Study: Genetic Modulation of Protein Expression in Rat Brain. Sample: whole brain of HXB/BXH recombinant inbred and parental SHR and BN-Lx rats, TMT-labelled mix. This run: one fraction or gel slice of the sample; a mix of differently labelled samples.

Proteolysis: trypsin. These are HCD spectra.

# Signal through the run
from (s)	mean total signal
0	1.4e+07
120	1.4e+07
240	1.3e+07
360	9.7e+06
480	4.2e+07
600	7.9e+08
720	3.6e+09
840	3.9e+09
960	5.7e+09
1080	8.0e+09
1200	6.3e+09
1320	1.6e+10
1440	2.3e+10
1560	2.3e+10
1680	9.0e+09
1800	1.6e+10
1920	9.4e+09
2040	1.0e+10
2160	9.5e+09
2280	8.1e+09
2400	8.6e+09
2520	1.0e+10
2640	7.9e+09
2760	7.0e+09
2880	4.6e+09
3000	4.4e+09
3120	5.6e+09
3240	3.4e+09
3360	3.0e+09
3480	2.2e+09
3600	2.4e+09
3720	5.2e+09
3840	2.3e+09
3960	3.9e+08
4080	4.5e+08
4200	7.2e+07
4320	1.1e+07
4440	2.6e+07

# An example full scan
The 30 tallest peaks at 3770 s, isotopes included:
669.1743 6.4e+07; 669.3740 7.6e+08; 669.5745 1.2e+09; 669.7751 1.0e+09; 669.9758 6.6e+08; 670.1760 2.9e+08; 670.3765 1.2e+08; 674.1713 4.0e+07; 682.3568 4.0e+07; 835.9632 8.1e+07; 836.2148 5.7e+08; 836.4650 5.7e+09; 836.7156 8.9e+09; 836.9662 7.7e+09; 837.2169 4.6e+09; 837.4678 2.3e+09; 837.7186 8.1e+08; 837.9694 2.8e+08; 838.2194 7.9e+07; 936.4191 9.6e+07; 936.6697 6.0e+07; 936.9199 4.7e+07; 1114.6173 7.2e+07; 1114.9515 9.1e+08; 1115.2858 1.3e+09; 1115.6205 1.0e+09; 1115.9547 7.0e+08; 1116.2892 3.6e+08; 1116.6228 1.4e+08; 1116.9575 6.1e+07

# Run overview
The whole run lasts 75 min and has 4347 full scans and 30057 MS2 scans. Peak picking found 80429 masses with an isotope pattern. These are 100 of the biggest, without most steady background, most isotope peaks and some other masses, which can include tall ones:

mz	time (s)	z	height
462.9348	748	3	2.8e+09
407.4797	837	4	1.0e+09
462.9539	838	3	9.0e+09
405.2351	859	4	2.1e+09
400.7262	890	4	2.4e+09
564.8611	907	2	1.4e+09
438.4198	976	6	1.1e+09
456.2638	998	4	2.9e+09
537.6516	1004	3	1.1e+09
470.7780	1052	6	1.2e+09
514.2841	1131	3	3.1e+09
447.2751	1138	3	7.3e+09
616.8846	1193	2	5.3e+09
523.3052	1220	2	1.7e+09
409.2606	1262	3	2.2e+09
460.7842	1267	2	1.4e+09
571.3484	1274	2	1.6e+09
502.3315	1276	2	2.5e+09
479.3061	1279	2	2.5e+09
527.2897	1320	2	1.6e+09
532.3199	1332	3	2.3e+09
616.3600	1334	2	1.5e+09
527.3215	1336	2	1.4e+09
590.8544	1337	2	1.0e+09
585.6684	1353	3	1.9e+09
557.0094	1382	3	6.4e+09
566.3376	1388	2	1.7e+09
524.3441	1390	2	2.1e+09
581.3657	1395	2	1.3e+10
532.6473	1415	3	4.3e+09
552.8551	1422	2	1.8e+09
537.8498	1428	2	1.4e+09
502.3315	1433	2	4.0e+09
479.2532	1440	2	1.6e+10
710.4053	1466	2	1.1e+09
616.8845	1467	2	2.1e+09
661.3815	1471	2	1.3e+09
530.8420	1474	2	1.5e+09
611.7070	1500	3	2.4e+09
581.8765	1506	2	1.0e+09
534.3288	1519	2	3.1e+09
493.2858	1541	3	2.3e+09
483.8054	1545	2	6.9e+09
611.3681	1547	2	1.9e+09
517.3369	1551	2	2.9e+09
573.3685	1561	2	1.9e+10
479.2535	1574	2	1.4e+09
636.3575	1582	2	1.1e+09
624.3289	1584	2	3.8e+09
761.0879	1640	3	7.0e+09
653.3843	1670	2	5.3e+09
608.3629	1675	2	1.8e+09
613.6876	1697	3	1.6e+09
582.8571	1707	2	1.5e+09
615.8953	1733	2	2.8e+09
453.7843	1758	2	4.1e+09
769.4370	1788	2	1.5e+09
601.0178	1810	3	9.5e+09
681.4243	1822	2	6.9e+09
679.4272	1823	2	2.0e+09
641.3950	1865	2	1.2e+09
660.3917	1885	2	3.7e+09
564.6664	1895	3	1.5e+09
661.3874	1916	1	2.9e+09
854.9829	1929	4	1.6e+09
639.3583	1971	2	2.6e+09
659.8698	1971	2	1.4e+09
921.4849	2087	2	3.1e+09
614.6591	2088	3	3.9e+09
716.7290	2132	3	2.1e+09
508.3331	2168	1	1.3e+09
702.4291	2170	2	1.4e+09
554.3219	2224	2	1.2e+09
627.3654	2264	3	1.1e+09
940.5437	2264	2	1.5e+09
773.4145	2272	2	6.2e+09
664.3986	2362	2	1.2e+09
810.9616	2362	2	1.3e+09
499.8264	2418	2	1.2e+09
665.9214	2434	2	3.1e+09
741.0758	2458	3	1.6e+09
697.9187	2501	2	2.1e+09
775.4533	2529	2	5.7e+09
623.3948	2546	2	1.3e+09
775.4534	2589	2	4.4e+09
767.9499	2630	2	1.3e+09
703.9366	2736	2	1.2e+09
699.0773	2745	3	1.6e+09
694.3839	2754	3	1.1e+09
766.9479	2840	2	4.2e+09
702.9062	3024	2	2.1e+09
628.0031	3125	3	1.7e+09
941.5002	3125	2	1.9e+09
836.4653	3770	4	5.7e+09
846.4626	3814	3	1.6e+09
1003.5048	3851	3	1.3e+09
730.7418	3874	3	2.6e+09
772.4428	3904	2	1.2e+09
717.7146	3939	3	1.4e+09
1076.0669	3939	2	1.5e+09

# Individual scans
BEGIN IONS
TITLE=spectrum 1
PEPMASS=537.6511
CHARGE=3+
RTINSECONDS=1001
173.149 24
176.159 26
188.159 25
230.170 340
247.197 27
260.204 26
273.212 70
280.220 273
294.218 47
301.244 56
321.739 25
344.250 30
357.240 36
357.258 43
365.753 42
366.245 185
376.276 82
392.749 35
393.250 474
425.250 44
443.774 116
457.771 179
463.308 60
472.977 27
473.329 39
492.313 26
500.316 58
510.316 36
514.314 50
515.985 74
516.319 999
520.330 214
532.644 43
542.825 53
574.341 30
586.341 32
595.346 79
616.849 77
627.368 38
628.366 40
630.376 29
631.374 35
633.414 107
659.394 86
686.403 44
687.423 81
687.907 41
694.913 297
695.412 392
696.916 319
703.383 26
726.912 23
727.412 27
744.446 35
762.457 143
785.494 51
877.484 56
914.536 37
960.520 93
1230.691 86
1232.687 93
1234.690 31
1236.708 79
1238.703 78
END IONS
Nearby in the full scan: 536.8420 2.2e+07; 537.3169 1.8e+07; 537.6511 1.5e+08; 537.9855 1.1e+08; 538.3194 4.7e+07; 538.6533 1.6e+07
Potential peptides:
- [+229.1629]-K[+229.1629]M[+15.9949]DELGSK[+229.1629] (probable, 90%)
Peak labels:
cleaved tag	230.170
b(1)(2+)	294.218
y(1)	376.276
b(3)(2+)	425.250
y(2)	463.308
prec-64(3+)	516.319
y(3)	520.330
y(4)	633.414
y(5)-18	744.446
y(5)	762.457
b(3)-64	785.494
y(6)	877.484
b(4)-64	914.536
b(4)-18	960.520

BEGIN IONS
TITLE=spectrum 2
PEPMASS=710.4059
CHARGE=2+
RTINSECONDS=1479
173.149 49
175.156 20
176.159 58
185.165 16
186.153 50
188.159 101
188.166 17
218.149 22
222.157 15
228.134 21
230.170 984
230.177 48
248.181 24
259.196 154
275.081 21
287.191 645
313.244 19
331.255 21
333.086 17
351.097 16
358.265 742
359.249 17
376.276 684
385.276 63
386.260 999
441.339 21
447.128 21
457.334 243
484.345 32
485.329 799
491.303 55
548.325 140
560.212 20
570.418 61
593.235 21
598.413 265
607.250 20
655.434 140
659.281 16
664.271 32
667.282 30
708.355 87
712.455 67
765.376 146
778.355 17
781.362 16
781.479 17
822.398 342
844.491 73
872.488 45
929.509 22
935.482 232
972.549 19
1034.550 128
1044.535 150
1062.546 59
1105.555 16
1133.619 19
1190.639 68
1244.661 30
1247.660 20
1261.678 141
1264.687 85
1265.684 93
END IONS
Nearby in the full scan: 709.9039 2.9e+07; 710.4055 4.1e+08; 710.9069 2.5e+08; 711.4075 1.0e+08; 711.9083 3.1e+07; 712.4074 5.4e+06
Potential peptides:
- [+229.1629]-GVVLGGC[+57.0215]GDK[+229.1629] (secure, 99%)
Peak labels:
int(LGG)	228.134
cleaved tag	230.170
a(1)	259.196
int(GGC[+57.0215])	275.081
b(1)	287.191
int(C[+57.0215]GD)	333.086
a(2)	358.265
y(1)-17	359.249
y(1)	376.276
b(2)	386.260
a(3)	457.334
b(3)	485.329
y(2)	491.303
y(3)	548.325
a(4)	570.418
b(4)	598.413
b(5)	655.434
y(4)	708.355
b(6)	712.455
y(5)	765.376
y(6)	822.398
a(7)	844.491
b(7)	872.488
b(8)	929.509
y(7)	935.482
y(8)	1034.550
b(9)	1044.535
y(9)	1133.619

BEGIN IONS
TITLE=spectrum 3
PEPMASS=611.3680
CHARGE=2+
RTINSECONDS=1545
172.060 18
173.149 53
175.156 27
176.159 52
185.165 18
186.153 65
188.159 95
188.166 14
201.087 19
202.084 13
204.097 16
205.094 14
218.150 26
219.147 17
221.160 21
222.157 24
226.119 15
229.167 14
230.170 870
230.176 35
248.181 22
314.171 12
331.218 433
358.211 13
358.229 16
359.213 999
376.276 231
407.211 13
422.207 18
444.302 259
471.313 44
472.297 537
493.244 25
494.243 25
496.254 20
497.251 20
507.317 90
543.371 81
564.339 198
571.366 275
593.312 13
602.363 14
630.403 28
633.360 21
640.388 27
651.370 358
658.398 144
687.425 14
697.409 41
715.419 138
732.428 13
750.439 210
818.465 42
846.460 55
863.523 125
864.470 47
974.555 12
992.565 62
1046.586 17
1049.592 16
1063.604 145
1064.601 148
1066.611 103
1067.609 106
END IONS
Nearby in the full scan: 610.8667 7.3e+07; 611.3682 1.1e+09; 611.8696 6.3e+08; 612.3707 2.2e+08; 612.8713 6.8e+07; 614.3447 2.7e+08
Potential peptides:
- [+229.1629]-EIVSGMK[+229.1629] (secure, 99%)
Peak labels:
cleaved tag	230.170
a(1)	331.218
b(1)	359.213
y(1)	376.276
a(2)	444.302
b(2)	472.297
y(2)	507.317
a(3)	543.371
y(3)	564.339
b(3)	571.366
prec-18(2+)	602.363
a(4)	630.403
y(4)-18	633.360
b(4)-18	640.388
y(4)	651.370
b(4)	658.398
a(5)	687.425
b(5)-18	697.409
b(5)	715.419
y(5)-18	732.428
y(5)	750.439
a(6)	818.465
b(6)	846.460
y(6)	863.523

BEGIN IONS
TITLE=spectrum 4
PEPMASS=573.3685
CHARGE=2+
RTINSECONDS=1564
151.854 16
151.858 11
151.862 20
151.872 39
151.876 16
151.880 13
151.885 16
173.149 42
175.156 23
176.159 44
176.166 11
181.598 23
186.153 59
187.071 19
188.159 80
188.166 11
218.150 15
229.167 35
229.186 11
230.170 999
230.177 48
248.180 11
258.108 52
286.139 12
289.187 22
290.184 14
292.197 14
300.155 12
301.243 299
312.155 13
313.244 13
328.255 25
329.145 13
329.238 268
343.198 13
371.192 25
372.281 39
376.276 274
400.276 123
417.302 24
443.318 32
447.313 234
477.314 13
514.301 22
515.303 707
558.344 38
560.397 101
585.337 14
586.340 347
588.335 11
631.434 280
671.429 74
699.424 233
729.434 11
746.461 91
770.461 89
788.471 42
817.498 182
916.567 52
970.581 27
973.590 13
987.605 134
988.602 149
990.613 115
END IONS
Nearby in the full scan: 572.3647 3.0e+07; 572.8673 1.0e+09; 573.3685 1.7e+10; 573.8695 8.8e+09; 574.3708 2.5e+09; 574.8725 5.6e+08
Potential peptides:
- [+229.1629]-VADALAK[+229.1629] (secure, 99%)
Peak labels:
int(AD)	187.071
cleaved tag	230.170
int(ADA)	258.108
int(DAL)	300.155
a(1)	301.243
b(1)	329.238
int(ADAL)	371.192
a(2)	372.281
y(1)	376.276
b(2)	400.276
y(2)	447.313
b(3)	515.303
a(4)	558.344
y(3)	560.397
b(4)	586.340
y(4)	631.434
a(5)	671.429
b(5)	699.424
y(5)-17	729.434
y(5)	746.461
b(6)	770.461
y(6)	817.498

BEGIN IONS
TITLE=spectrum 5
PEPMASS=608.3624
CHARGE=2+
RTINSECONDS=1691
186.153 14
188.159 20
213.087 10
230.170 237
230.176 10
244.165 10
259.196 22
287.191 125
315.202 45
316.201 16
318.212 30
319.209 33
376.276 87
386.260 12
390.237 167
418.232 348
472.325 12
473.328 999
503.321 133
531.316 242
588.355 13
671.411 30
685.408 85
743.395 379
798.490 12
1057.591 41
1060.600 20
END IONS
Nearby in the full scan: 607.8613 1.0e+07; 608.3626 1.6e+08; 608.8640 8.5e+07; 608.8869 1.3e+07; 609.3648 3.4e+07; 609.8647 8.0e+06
Potential peptides:
- [+229.1629]-GMLPDPK[+229.1629] (secure, 99%)
Peak labels:
int(PD)	213.087
cleaved tag	230.170
a(1)	259.196
b(1)	287.191
y(1)	376.276
a(2)	390.237
b(2)	418.232
y(2)	473.328
a(3)	503.321
b(3)	531.316
y(3)	588.355
y(4)	685.408
b(5)	743.395
y(5)	798.490

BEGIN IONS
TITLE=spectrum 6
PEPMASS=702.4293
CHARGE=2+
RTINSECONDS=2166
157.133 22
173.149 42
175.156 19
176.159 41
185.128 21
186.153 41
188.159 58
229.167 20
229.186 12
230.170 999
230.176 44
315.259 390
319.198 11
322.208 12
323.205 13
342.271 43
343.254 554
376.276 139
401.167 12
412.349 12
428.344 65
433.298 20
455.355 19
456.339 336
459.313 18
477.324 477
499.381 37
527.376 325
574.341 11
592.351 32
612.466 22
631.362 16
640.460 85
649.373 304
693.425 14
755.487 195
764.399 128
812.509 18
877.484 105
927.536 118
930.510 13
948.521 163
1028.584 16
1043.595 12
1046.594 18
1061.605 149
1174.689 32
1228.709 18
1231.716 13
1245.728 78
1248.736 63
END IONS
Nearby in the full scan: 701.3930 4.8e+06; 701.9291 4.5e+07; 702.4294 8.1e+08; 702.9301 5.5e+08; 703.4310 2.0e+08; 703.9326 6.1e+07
Potential peptides:
- [+229.1629]-IIALDGDTK[+229.1629] (secure, 99%)
Peak labels:
int(IA-28)	157.133
int(IA)	185.128
cleaved tag	230.170
a(1)	315.259
b(1)	343.254
y(1)	376.276
int(LDGD)	401.167
a(2)	428.344
b(2)	456.339
y(2)-18	459.313
y(2)	477.324
a(3)	499.381
b(3)	527.376
y(3)-18	574.341
y(3)	592.351
a(4)	612.466
y(4)-18	631.362
b(4)	640.460
y(4)	649.373
prec-18(2+)	693.425
b(5)	755.487
y(5)	764.399
b(6)	812.509
y(6)	877.484
b(7)	927.536
y(7)-18	930.510
y(7)	948.521
b(8)	1028.584
y(8)-18	1043.595
y(8)	1061.605

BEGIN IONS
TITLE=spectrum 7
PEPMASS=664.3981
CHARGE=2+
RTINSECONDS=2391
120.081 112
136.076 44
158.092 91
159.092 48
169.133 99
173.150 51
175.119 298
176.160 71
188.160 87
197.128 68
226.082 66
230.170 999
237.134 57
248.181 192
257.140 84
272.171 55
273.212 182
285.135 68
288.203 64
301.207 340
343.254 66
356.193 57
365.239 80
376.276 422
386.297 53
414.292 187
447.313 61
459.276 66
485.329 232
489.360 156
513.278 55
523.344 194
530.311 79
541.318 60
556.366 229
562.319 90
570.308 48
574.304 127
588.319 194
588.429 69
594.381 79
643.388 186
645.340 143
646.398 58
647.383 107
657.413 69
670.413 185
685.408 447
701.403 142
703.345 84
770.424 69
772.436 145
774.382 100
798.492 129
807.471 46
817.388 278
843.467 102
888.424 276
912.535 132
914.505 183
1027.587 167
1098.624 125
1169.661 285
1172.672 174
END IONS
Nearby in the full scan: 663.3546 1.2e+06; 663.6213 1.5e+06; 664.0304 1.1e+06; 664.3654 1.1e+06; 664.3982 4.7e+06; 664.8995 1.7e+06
Potential peptides:
- [+229.1629]-ALAAELNQLR (secure, 99%)
Peak labels:
y(1)-17	158.092
y(1)	175.119
cleaved tag	230.170
a(1)	273.212
y(2)	288.203
b(1)	301.207
int(LNQ)	356.193
a(2)	386.297
b(2)	414.292
b(3)	485.329
y(4)-17	513.278
b(4)	556.366
y(5)	643.388
a(5)	657.413
b(5)	685.408
y(6)	772.436
b(6)	798.492
y(7)	843.467
b(7)	912.535
y(8)	914.505
y(9)	1027.587

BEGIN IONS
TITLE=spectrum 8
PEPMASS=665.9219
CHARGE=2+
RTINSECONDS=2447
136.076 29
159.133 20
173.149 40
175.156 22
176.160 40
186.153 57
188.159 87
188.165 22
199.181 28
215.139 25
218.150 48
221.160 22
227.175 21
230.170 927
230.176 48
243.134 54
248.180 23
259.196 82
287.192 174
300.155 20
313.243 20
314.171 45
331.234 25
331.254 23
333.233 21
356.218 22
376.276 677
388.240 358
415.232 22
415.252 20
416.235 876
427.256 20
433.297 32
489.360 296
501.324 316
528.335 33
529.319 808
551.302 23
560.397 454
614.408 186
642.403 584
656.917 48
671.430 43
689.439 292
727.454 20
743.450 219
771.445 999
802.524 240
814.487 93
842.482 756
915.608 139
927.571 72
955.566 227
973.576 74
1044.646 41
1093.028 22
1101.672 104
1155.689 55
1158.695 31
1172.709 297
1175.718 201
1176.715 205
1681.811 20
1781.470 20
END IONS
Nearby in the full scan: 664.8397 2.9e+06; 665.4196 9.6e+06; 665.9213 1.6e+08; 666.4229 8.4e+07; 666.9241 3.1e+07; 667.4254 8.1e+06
Potential peptides:
- [+229.1629]-GELLEAIK[+229.1629] (secure, 99%)
Peak labels:
int(LL-28)	199.181
int(EL-28)	215.139
int(LL)	227.175
cleaved tag	230.170
int(EL)	243.134
a(1)	259.196
b(1)	287.192
int(LEA)	314.171
int(ELL)	356.218
y(1)	376.276
a(2)	388.240
b(2)	416.235
int(LLEA)	427.256
y(2)	489.360
a(3)	501.324
b(3)	529.319
y(3)	560.397
a(4)	614.408
b(4)	642.403
prec-18(2+)	656.917
y(4)-18	671.430
y(4)	689.439
a(5)	743.450
b(5)	771.445
y(5)	802.524
a(6)	814.487
b(6)	842.482
y(6)	915.608
a(7)	927.571
b(7)	955.566
y(7)	1044.646

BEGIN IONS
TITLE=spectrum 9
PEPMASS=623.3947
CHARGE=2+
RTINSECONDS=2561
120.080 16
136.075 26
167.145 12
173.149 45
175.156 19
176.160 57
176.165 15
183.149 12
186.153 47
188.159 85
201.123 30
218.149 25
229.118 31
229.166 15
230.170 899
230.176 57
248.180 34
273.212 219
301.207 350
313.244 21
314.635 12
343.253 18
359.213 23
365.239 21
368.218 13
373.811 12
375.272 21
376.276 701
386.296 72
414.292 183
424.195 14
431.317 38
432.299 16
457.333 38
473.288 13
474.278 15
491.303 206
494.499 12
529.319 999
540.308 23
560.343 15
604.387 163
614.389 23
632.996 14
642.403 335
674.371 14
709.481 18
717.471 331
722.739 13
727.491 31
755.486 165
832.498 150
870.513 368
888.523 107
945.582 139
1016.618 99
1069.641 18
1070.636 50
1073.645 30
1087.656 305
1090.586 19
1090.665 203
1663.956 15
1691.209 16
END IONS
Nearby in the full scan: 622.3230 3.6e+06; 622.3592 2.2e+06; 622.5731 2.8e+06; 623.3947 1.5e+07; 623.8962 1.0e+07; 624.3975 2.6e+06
Potential peptides:
- [+229.1629]-ALDLLDK[+229.1629] (probable, 90%)
- [+229.1629]-ALDLIDK[+229.1629] (outside chance, 5%)
Mass alone cannot separate the I and L versions.
Peak labels (first sequence):
int(LD-28)	201.123
int(LD)	229.118
cleaved tag	230.170
a(1)	273.212
b(1)	301.207
y(1)	376.276
a(2)	386.296
b(2)	414.292
y(2)-17	474.278
y(2)	491.303
b(3)	529.319
y(3)	604.387
prec-18(2+)	614.389
b(4)	642.403
y(4)	717.471
a(5)	727.491
b(5)	755.486
y(5)	832.498
b(6)	870.513
y(6)	945.582

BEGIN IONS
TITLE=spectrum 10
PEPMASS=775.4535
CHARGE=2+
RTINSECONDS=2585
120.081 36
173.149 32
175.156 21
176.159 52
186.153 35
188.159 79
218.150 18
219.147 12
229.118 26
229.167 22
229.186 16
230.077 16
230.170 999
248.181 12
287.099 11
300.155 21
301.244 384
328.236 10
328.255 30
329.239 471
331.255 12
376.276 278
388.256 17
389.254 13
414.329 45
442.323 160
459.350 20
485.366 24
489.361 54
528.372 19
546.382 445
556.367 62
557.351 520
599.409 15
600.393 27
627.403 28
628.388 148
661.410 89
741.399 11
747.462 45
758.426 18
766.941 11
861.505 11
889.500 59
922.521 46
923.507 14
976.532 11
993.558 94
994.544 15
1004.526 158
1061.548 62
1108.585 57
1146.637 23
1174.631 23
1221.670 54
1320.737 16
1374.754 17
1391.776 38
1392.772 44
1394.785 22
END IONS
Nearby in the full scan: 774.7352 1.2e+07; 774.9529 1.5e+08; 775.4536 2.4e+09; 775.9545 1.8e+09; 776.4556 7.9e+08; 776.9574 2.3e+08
Potential peptides:
- [+229.1629]-VINAFDDGLK[+229.1629] (secure, 99%)
Peak labels:
imm. F	120.081
cleaved tag	230.170
a(1)	301.244
b(1)	329.239
y(1)	376.276
a(2)	414.329
b(2)	442.323
y(2)	489.361
a(3)	528.372
y(3)	546.382
b(3)	556.367
a(4)	599.409
b(4)	627.403
y(4)	661.410
y(5)-18	758.426
prec-17(2+)	766.941
a(6)	861.505
b(6)	889.500
y(6)	923.507
y(7)-18	976.532
y(7)	994.544
b(7)	1004.526
b(8)	1061.548
y(8)	1108.585
a(9)	1146.637
b(9)	1174.631
y(9)	1221.670

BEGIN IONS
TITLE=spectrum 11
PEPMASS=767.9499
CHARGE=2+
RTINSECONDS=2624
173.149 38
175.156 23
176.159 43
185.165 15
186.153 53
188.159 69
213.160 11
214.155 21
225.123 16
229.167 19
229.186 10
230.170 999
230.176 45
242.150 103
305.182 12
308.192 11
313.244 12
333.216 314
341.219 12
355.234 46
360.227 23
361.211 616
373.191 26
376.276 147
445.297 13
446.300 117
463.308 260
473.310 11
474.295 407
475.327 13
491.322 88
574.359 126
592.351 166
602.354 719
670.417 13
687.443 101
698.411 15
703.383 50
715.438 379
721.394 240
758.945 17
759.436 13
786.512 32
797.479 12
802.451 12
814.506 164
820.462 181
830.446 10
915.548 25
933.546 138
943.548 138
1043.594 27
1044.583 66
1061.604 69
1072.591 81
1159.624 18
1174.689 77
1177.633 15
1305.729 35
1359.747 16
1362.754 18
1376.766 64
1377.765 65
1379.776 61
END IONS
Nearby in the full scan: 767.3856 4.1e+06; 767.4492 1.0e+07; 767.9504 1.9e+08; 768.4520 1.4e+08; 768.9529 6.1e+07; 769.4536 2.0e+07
Potential peptides:
- [+229.1629]-MLQLVEESK[+229.1629] (secure, 99%)
Peak labels:
int(LV-28)	185.165
int(LV)	213.160
int(LQ-28)	214.155
cleaved tag	230.170
int(LQ)	242.150
a(1)	333.216
int(QLV)	341.219
int(LQL)	355.234
b(1)	361.211
y(1)	376.276
y(2)-18	445.297
a(2)	446.300
y(2)	463.308
b(2)	474.295
a(3)	574.359
y(3)	592.351
b(3)	602.354
a(4)	687.443
b(4)-17	698.411
y(4)-18	703.383
b(4)	715.438
y(4)	721.394
prec-18(2+)	758.945
prec-17(2+)	759.436
a(5)	786.512
b(5)-17	797.479
y(5)-18	802.451
b(5)	814.506
y(5)	820.462
a(6)	915.548
y(6)	933.546
b(6)	943.548
y(7)-18	1043.594
y(7)-17	1044.583
y(7)	1061.604
b(7)	1072.591
b(8)	1159.624
y(8)	1174.689

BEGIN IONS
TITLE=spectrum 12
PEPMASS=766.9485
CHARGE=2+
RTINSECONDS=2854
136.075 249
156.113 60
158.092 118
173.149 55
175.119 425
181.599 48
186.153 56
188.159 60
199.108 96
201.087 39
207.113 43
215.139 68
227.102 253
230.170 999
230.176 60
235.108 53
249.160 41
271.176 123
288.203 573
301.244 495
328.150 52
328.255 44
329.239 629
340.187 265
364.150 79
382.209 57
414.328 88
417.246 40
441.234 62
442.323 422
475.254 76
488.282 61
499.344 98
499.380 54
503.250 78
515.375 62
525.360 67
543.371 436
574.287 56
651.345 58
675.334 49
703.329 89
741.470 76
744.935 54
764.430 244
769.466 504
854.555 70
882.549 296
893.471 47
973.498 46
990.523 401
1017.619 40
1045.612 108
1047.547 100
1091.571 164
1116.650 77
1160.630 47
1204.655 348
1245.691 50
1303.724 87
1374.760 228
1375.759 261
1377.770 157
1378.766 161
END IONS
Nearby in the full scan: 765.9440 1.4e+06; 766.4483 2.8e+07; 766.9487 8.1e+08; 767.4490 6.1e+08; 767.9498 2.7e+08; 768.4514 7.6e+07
Potential peptides:
- [+229.1629]-VLTPELYAELR (secure, 99%)
Peak labels:
imm. Y	136.075
y(1)-17	158.092
y(1)	175.119
int(TP)	199.108
int(AE)	201.087
int(YA-28)	207.113
int(LT)	215.139
int(PE)	227.102
cleaved tag	230.170
int(YA)	235.108
y(2)-17	271.176
y(2)	288.203
a(1)	301.244
int(TPE)	328.150
b(1)	329.239
int(PEL)	340.187
int(YAE)	364.150
a(2)	414.328
y(3)	417.246
int(LTPE)	441.234
b(2)	442.323
y(4)	488.282
int(PELY)	503.250
a(3)	515.375
b(3)-18	525.360
b(3)	543.371
int(PELYA)	574.287
y(5)	651.345
int(PELYAE)	703.329
a(5)	741.470
y(6)	764.430
b(5)	769.466
a(6)	854.555
b(6)	882.549
y(7)	893.471
y(8)-17	973.498
y(8)	990.523
a(7)	1017.619
b(7)	1045.612
y(9)	1091.571
b(8)	1116.650
y(10)	1204.655
b(9)	1245.691

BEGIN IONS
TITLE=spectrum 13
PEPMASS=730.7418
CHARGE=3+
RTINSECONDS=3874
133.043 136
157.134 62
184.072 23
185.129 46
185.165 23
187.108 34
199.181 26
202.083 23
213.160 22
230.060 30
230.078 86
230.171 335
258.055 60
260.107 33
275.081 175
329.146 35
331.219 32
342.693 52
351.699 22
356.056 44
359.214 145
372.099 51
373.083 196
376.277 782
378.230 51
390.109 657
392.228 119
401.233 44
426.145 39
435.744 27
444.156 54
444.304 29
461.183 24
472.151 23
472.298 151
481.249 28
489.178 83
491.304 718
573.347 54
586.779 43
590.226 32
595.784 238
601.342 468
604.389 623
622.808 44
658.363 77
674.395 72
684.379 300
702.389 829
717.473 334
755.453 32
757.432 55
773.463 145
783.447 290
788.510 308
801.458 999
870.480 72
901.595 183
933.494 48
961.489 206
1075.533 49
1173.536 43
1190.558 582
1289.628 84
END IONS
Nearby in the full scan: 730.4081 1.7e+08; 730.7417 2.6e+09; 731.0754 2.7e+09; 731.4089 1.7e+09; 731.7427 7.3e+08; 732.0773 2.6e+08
Potential peptides:
- [+229.1629]-ELETVC[+57.0215]NDVLALLDK[+229.1629] (secure, 99%)
Peak labels:
imm. C(cam)	133.043
int(LA-28)	157.134
int(LA)	185.129
int(VL-28)	185.165
int(ND-28)	202.083
int(VL)	213.160
int(ND)	230.078
cleaved tag	230.171
int(VC[+57.0215])	260.107
int(C[+57.0215]N)	275.081
int(NDV)	329.146
a(1)	331.219
b(1)	359.214
y(1)	376.277
int(C[+57.0215]ND)	390.109
a(2)	444.304
b(2)	472.298
int(VC[+57.0215]ND)	489.178
y(2)	491.304
a(3)	573.347
b(3)	601.342
y(3)	604.389
a(4)	674.395
b(4)-18	684.379
b(4)	702.389
y(4)	717.473
a(5)	773.463
b(5)-18	783.447
y(5)	788.510
b(5)	801.458
y(6)	901.595
a(6)	933.494
b(6)	961.489
b(7)	1075.533
b(8)-17	1173.536
b(8)	1190.558
b(9)	1289.628

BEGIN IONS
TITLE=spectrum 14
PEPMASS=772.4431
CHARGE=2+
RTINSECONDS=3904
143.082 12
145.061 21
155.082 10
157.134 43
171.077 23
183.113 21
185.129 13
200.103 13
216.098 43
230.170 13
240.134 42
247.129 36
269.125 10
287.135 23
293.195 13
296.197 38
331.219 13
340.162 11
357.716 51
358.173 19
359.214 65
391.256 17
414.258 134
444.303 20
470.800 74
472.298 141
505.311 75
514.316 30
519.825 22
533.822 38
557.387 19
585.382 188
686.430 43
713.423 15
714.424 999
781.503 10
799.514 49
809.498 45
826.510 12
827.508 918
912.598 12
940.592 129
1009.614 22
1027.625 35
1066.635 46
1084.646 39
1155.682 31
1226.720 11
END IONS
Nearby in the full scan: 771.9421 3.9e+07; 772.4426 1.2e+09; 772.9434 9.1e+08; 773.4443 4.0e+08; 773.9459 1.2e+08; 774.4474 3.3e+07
Potential peptides:
- [+229.1629]-ELIEIISGAAALD (secure, 99%)
Peak labels:
int(AA)	143.082
int(SG)	145.061
int(AL-28)	157.134
int(AL)	185.129
int(GAA)	200.103
int(SGA)	216.098
cleaved tag	230.170
y(2)	247.129
int(SGAA)	287.135
a(1)	331.219
b(1)	359.214
a(2)	444.303
b(2)	472.298
a(3)	557.387
b(3)	585.382
a(4)	686.430
b(4)	714.424
a(5)	799.514
b(5)-18	809.498
b(5)	827.508
a(6)	912.598
b(6)	940.592
b(7)-18	1009.614
b(7)	1027.625
b(8)-18	1066.635
b(8)	1084.646
b(9)	1155.682
b(10)	1226.720

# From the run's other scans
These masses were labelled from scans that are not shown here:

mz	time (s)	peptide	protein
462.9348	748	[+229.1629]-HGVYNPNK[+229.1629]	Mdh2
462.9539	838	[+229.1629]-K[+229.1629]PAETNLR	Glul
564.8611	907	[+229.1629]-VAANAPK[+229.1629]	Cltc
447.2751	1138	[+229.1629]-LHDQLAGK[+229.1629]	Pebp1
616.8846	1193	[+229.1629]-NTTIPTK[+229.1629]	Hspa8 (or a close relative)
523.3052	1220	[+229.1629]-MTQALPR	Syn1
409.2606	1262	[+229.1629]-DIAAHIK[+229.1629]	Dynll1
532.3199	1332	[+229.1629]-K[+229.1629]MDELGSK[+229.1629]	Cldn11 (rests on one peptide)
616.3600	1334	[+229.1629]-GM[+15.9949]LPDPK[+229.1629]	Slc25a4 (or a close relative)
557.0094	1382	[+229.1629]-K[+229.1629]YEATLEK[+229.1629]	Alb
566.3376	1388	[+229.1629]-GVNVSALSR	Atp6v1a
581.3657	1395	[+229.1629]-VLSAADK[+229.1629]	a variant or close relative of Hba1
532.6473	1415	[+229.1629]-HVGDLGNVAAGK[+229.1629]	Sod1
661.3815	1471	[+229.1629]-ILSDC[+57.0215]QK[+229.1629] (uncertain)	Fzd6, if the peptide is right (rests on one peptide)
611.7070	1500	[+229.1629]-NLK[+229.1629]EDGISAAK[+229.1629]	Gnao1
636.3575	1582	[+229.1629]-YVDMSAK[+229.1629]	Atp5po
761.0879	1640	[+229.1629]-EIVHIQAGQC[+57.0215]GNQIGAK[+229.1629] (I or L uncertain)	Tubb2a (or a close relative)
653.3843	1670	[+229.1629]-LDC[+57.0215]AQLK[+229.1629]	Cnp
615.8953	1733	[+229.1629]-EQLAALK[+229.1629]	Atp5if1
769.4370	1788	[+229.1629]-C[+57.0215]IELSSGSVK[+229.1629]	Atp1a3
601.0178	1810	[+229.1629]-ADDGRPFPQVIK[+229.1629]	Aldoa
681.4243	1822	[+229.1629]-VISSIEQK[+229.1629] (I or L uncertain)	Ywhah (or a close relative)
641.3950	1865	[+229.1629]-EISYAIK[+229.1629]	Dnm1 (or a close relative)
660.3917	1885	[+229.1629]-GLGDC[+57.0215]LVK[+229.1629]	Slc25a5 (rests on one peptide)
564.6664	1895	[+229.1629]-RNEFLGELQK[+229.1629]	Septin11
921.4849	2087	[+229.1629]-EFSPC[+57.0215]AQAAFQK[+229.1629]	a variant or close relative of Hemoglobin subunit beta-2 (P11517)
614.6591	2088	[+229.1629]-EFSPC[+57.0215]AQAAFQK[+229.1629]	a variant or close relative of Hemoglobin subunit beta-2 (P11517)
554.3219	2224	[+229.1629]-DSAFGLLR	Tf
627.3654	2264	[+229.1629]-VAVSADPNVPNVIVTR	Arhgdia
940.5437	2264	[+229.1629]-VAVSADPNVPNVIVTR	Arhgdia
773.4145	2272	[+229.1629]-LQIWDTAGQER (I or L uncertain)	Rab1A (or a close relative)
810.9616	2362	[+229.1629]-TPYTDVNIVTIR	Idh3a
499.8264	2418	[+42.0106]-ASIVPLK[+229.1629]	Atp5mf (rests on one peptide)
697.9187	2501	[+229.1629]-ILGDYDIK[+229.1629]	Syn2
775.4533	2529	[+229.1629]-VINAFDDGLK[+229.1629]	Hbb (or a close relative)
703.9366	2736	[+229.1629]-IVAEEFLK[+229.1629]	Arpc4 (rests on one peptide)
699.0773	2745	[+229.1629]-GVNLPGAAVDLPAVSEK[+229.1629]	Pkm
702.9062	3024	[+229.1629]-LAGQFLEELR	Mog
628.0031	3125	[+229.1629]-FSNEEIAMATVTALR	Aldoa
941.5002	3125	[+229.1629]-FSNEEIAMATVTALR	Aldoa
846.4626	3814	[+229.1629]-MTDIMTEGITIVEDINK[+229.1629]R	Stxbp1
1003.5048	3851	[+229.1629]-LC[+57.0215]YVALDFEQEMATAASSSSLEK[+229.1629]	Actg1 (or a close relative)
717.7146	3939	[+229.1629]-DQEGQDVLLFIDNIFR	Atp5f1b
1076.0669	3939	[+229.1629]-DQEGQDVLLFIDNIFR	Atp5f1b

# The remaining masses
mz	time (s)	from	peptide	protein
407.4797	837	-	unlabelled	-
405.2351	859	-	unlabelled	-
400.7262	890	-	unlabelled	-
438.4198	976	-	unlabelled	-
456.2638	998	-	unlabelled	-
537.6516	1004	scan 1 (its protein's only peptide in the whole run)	[+229.1629]-K[+229.1629]M[+15.9949]DELGSK[+229.1629]	Cldn11 (rests on one peptide)
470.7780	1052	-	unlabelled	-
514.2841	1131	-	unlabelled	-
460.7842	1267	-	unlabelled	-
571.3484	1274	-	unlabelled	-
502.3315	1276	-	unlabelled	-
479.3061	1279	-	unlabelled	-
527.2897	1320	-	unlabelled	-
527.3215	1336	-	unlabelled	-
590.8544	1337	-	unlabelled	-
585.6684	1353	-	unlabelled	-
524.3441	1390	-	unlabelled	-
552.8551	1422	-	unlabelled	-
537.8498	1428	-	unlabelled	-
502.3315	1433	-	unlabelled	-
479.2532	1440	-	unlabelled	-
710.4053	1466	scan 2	[+229.1629]-GVVLGGC[+57.0215]GDK[+229.1629]	Abat
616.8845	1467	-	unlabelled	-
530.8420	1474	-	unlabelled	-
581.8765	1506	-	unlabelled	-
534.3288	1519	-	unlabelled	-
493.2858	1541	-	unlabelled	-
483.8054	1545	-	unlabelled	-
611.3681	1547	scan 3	[+229.1629]-EIVSGMK[+229.1629]	Arhgdia
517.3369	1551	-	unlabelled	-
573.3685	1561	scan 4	[+229.1629]-VADALAK[+229.1629]	Hba1 (or a close relative)
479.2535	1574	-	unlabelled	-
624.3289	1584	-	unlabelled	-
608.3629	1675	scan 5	[+229.1629]-GMLPDPK[+229.1629]	Slc25a4 (or a close relative)
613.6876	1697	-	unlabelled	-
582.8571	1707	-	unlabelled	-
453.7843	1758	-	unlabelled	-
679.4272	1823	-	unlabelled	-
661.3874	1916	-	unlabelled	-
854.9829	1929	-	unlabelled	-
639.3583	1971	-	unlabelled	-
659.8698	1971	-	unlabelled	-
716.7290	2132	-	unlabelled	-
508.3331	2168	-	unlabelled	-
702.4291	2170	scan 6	[+229.1629]-IIALDGDTK[+229.1629]	Tkt
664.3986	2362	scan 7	[+229.1629]-ALAAELNQLR	Gfap
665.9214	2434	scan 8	[+229.1629]-GELLEAIK[+229.1629]	Sod2
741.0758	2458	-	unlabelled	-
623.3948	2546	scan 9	[+229.1629]-ALDLLDK[+229.1629]	Mapk1 (or a close relative)
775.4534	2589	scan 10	[+229.1629]-VINAFDDGLK[+229.1629]	Hbb (or a close relative)
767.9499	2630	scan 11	[+229.1629]-MLQLVEESK[+229.1629]	Snap25
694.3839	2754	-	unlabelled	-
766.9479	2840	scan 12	[+229.1629]-VLTPELYAELR	Ckb
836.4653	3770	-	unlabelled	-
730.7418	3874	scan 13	[+229.1629]-ELETVC[+57.0215]NDVLALLDK[+229.1629]	Ywhah
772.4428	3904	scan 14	[+229.1629]-ELIEIISGAAALD	Atp5f1c

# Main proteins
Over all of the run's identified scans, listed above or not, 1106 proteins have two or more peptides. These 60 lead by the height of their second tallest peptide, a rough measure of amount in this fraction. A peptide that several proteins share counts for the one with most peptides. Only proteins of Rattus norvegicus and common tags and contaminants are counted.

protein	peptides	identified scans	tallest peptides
Hemoglobin subunit alpha-1/2 (Hba1, P01946)	5	18	1.9e+10 1.3e+10 1.6e+08
14-3-3 protein eta (Ywhah, P68511)	5	12	6.9e+09 2.6e+09 5.5e+08
Guanine nucleotide-binding protein G(o) subunit alpha (Gnao1, P59215)	6	11	2.9e+09 2.4e+09 1.3e+08
Fructose-bisphosphate aldolase A (Aldoa, P05065)	7	68	9.5e+09 1.9e+09 2.1e+08
Pyruvate kinase PKM (Pkm, P11980)	6	31	2.2e+09 1.6e+09 1.9e+08
2',3'-cyclic-nucleotide 3'-phosphodiesterase (Cnp, P13233)	6	14	5.3e+09 1.5e+09 2.2e+08
V-type proton ATPase catalytic subunit A (Atp6v1a, A0A1W2Q641)	7	10	1.7e+09 1.4e+09 4.5e+07
Heat shock cognate 71 kDa protein (Hspa8, P63018)	13	38	5.3e+09 1.3e+09 1.5e+08
Rho GDP-dissociation inhibitor 1 (Arhgdia, Q5XI73)	2	11	1.9e+09 1.1e+09
Clathrin heavy chain 1 (Cltc, P11442)	16	54	1.4e+09 9.9e+08 8.8e+08
Isocitrate dehydrogenase [NAD] subunit alpha, mitochondrial (Idh3a, Q99NA5)	2	4	1.3e+09 9.5e+08
Dihydropyrimidinase-related protein 2 (Dpysl2, P47942)	7	59	1.7e+09 9.0e+08 3.3e+06
Glutamine synthetase (Glul, P09606)	5	23	9.0e+09 7.9e+08 1.7e+08
Actin, cytoplasmic 2 (Actg1, P63259)	11	60	1.3e+09 7.7e+08 4.0e+07
ATP synthase F(1) complex subunit gamma, mitochondrial (Atp5f1c, P35435)	5	20	1.2e+09 7.3e+08 7.8e+06
Serotransferrin (Tf, P12346)	7	11	1.2e+09 7.3e+08 1.4e+08
S-adenosylhomocysteine hydrolase-like protein 1 (Ahcyl1, B5DFN2)	6	11	9.4e+08 7.3e+08 4.5e+08
Spectrin alpha chain, non-erythrocytic 1 (Sptan1, P16086)	12	21	8.1e+08 7.1e+08 6.1e+08
Microtubule-associated protein 1B (Map1b, P15205)	15	25	9.9e+08 6.9e+08 3.9e+08
Myelin-oligodendrocyte glycoprotein (Mog, Q63345)	2	5	2.1e+09 6.6e+08
Microtubule-associated protein 1A (Map1a, P34926)	8	12	6.8e+08 6.2e+08 3.6e+08
ATP-dependent 6-phosphofructokinase, platelet type (Pfkp, P47860)	8	12	6.8e+08 5.7e+08 3.3e+08
Sodium/potassium-transporting ATPase subunit alpha-3 (Atp1a3, P06687)	19	40	1.5e+09 4.6e+08 3.8e+08
Septin-11 (Septin11, B3GNI6)	3	7	1.5e+09 4.5e+08 1.7e+06
Heat shock 70 kDa protein 4 (Hspa4, O88600)	8	11	6.5e+08 4.2e+08 2.1e+08
NADH-ubiquinone oxidoreductase 75 kDa subunit, mitochondrial (Ndufs1, Q66HF1)	4	5	4.9e+08 3.9e+08 1.1e+07
Coactosin-like protein (Cotl1, B0BNA5)	3	5	9.9e+08 3.9e+08 5.6e+07
Elongation factor 1-gamma (Tut1, A0A8I6ADU1)	2	5	4.2e+08 3.9e+08
Eukaryotic initiation factor 4A-II (Eif4a2, Q5RKI1)	5	10	4.1e+08 3.7e+08 2.5e+08
Phosphatidylethanolamine-binding protein 1 (Pebp1, P31044)	4	16	7.3e+09 3.6e+08 4.7e+06
Syntaxin-binding protein 1 (Stxbp1, P61765)	5	33	1.6e+09 3.5e+08 3.2e+08
Hsc70-interacting protein (St13, P50503)	3	4	6.1e+08 3.3e+08 4.0e+06
Creatine kinase B-type (Ckb, P07335)	10	26	4.2e+09 3.2e+08 2.0e+08
Transketolase (Tkt, P50137)	4	5	1.4e+09 3.2e+08 2.3e+07
Dynamin-1 (Dnm1, P21575)	5	13	1.2e+09 3.1e+08 1.4e+08
Phosphoserine aminotransferase (Psat1, A0A0G2KAC0)	3	5	3.6e+08 3.1e+08 1.6e+07
Transitional endoplasmic reticulum ATPase (Vcp, P46462)	4	6	4.1e+08 3.0e+08 1.5e+07
Cytochrome b-c1 complex subunit 1, mitochondrial (Uqcrc1, Q68FY0)	2	2	4.8e+08 2.9e+08
Amphiphysin (Amph, O08838)	2	6	5.9e+08 2.7e+08
ATP synthase peripheral stalk subunit OSCP, mitochondrial (Atp5po, Q06647)	2	26	1.1e+09 2.6e+08
Alpha-1,4 glucan phosphorylase (Pygm, G3V8V3)	6	9	2.8e+08 2.6e+08 7.2e+06
Spectrin beta chain (Sptbn1, A6JQC5)	12	19	5.0e+08 2.5e+08 8.0e+07
cAMP-dependent protein kinase type II-alpha regulatory subunit (Prkar2a, P12368)	3	3	4.2e+08 2.5e+08 2.1e+06
Cytoplasmic dynein 1 heavy chain 1 (Dync1h1, P38650)	19	25	2.4e+08 2.4e+08 2.2e+08
Hexokinase-1 (Hk1, P05708)	7	16	4.3e+08 2.4e+08 1.0e+07
C-terminal-binding protein 1 (Ctbp1, Q9Z2F5)	2	3	3.3e+08 2.4e+08
Microtubule-associated protein 2 (Map2, P15146)	11	30	8.2e+08 2.2e+08 1.9e+08
AP-2 complex subunit mu (Ap2m1, P84092)	4	24	4.8e+08 2.2e+08 1.1e+08
Spectrin beta chain, non-erythrocytic 2 (Sptbn2, Q9QWN8)	8	13	3.3e+08 2.2e+08 7.4e+07
Malate dehydrogenase, mitochondrial (Mdh2, P04636)	7	15	2.8e+09 2.0e+08 1.1e+08
Synaptojanin-1 (Synj1, Q62910)	7	13	3.0e+08 2.0e+08 1.8e+08
Proteasome subunit alpha type (rCG_38543, A6KMC6)	3	7	2.4e+08 2.0e+08 7.2e+05
T-complex protein 1 subunit theta (Cct8, D4ACB8)	4	6	2.2e+08 2.0e+08 5.8e+06
Reticulon-1 (Rtn1, Q64548)	4	8	1.8e+09 1.9e+08 1.8e+07
Ras-related protein Rab-1A (Rab1A, Q6NYB7)	6	26	6.2e+09 1.8e+08 1.4e+07
Calcium/calmodulin-dependent protein kinase type II subunit alpha (Camk2a, P11275)	4	8	9.1e+08 1.8e+08 1.0e+07
AP-2 complex subunit alpha (Ap2a1, A0A8I6A4J2)	4	6	1.9e+08 1.8e+08 6.8e+07
Endoplasmic reticulum chaperone BiP (Hspa5, P06761)	5	12	3.7e+08 1.7e+08 2.7e+07
Serine--tRNA ligase, cytoplasmic (Sars1, Q6P799)	4	4	3.5e+08 1.7e+08 4.1e+06
Plasma membrane calcium-transporting ATPase 1 (Atp2b1, P11505) (or a close relative)	4	10	3.1e+08 1.6e+08 1.7e+07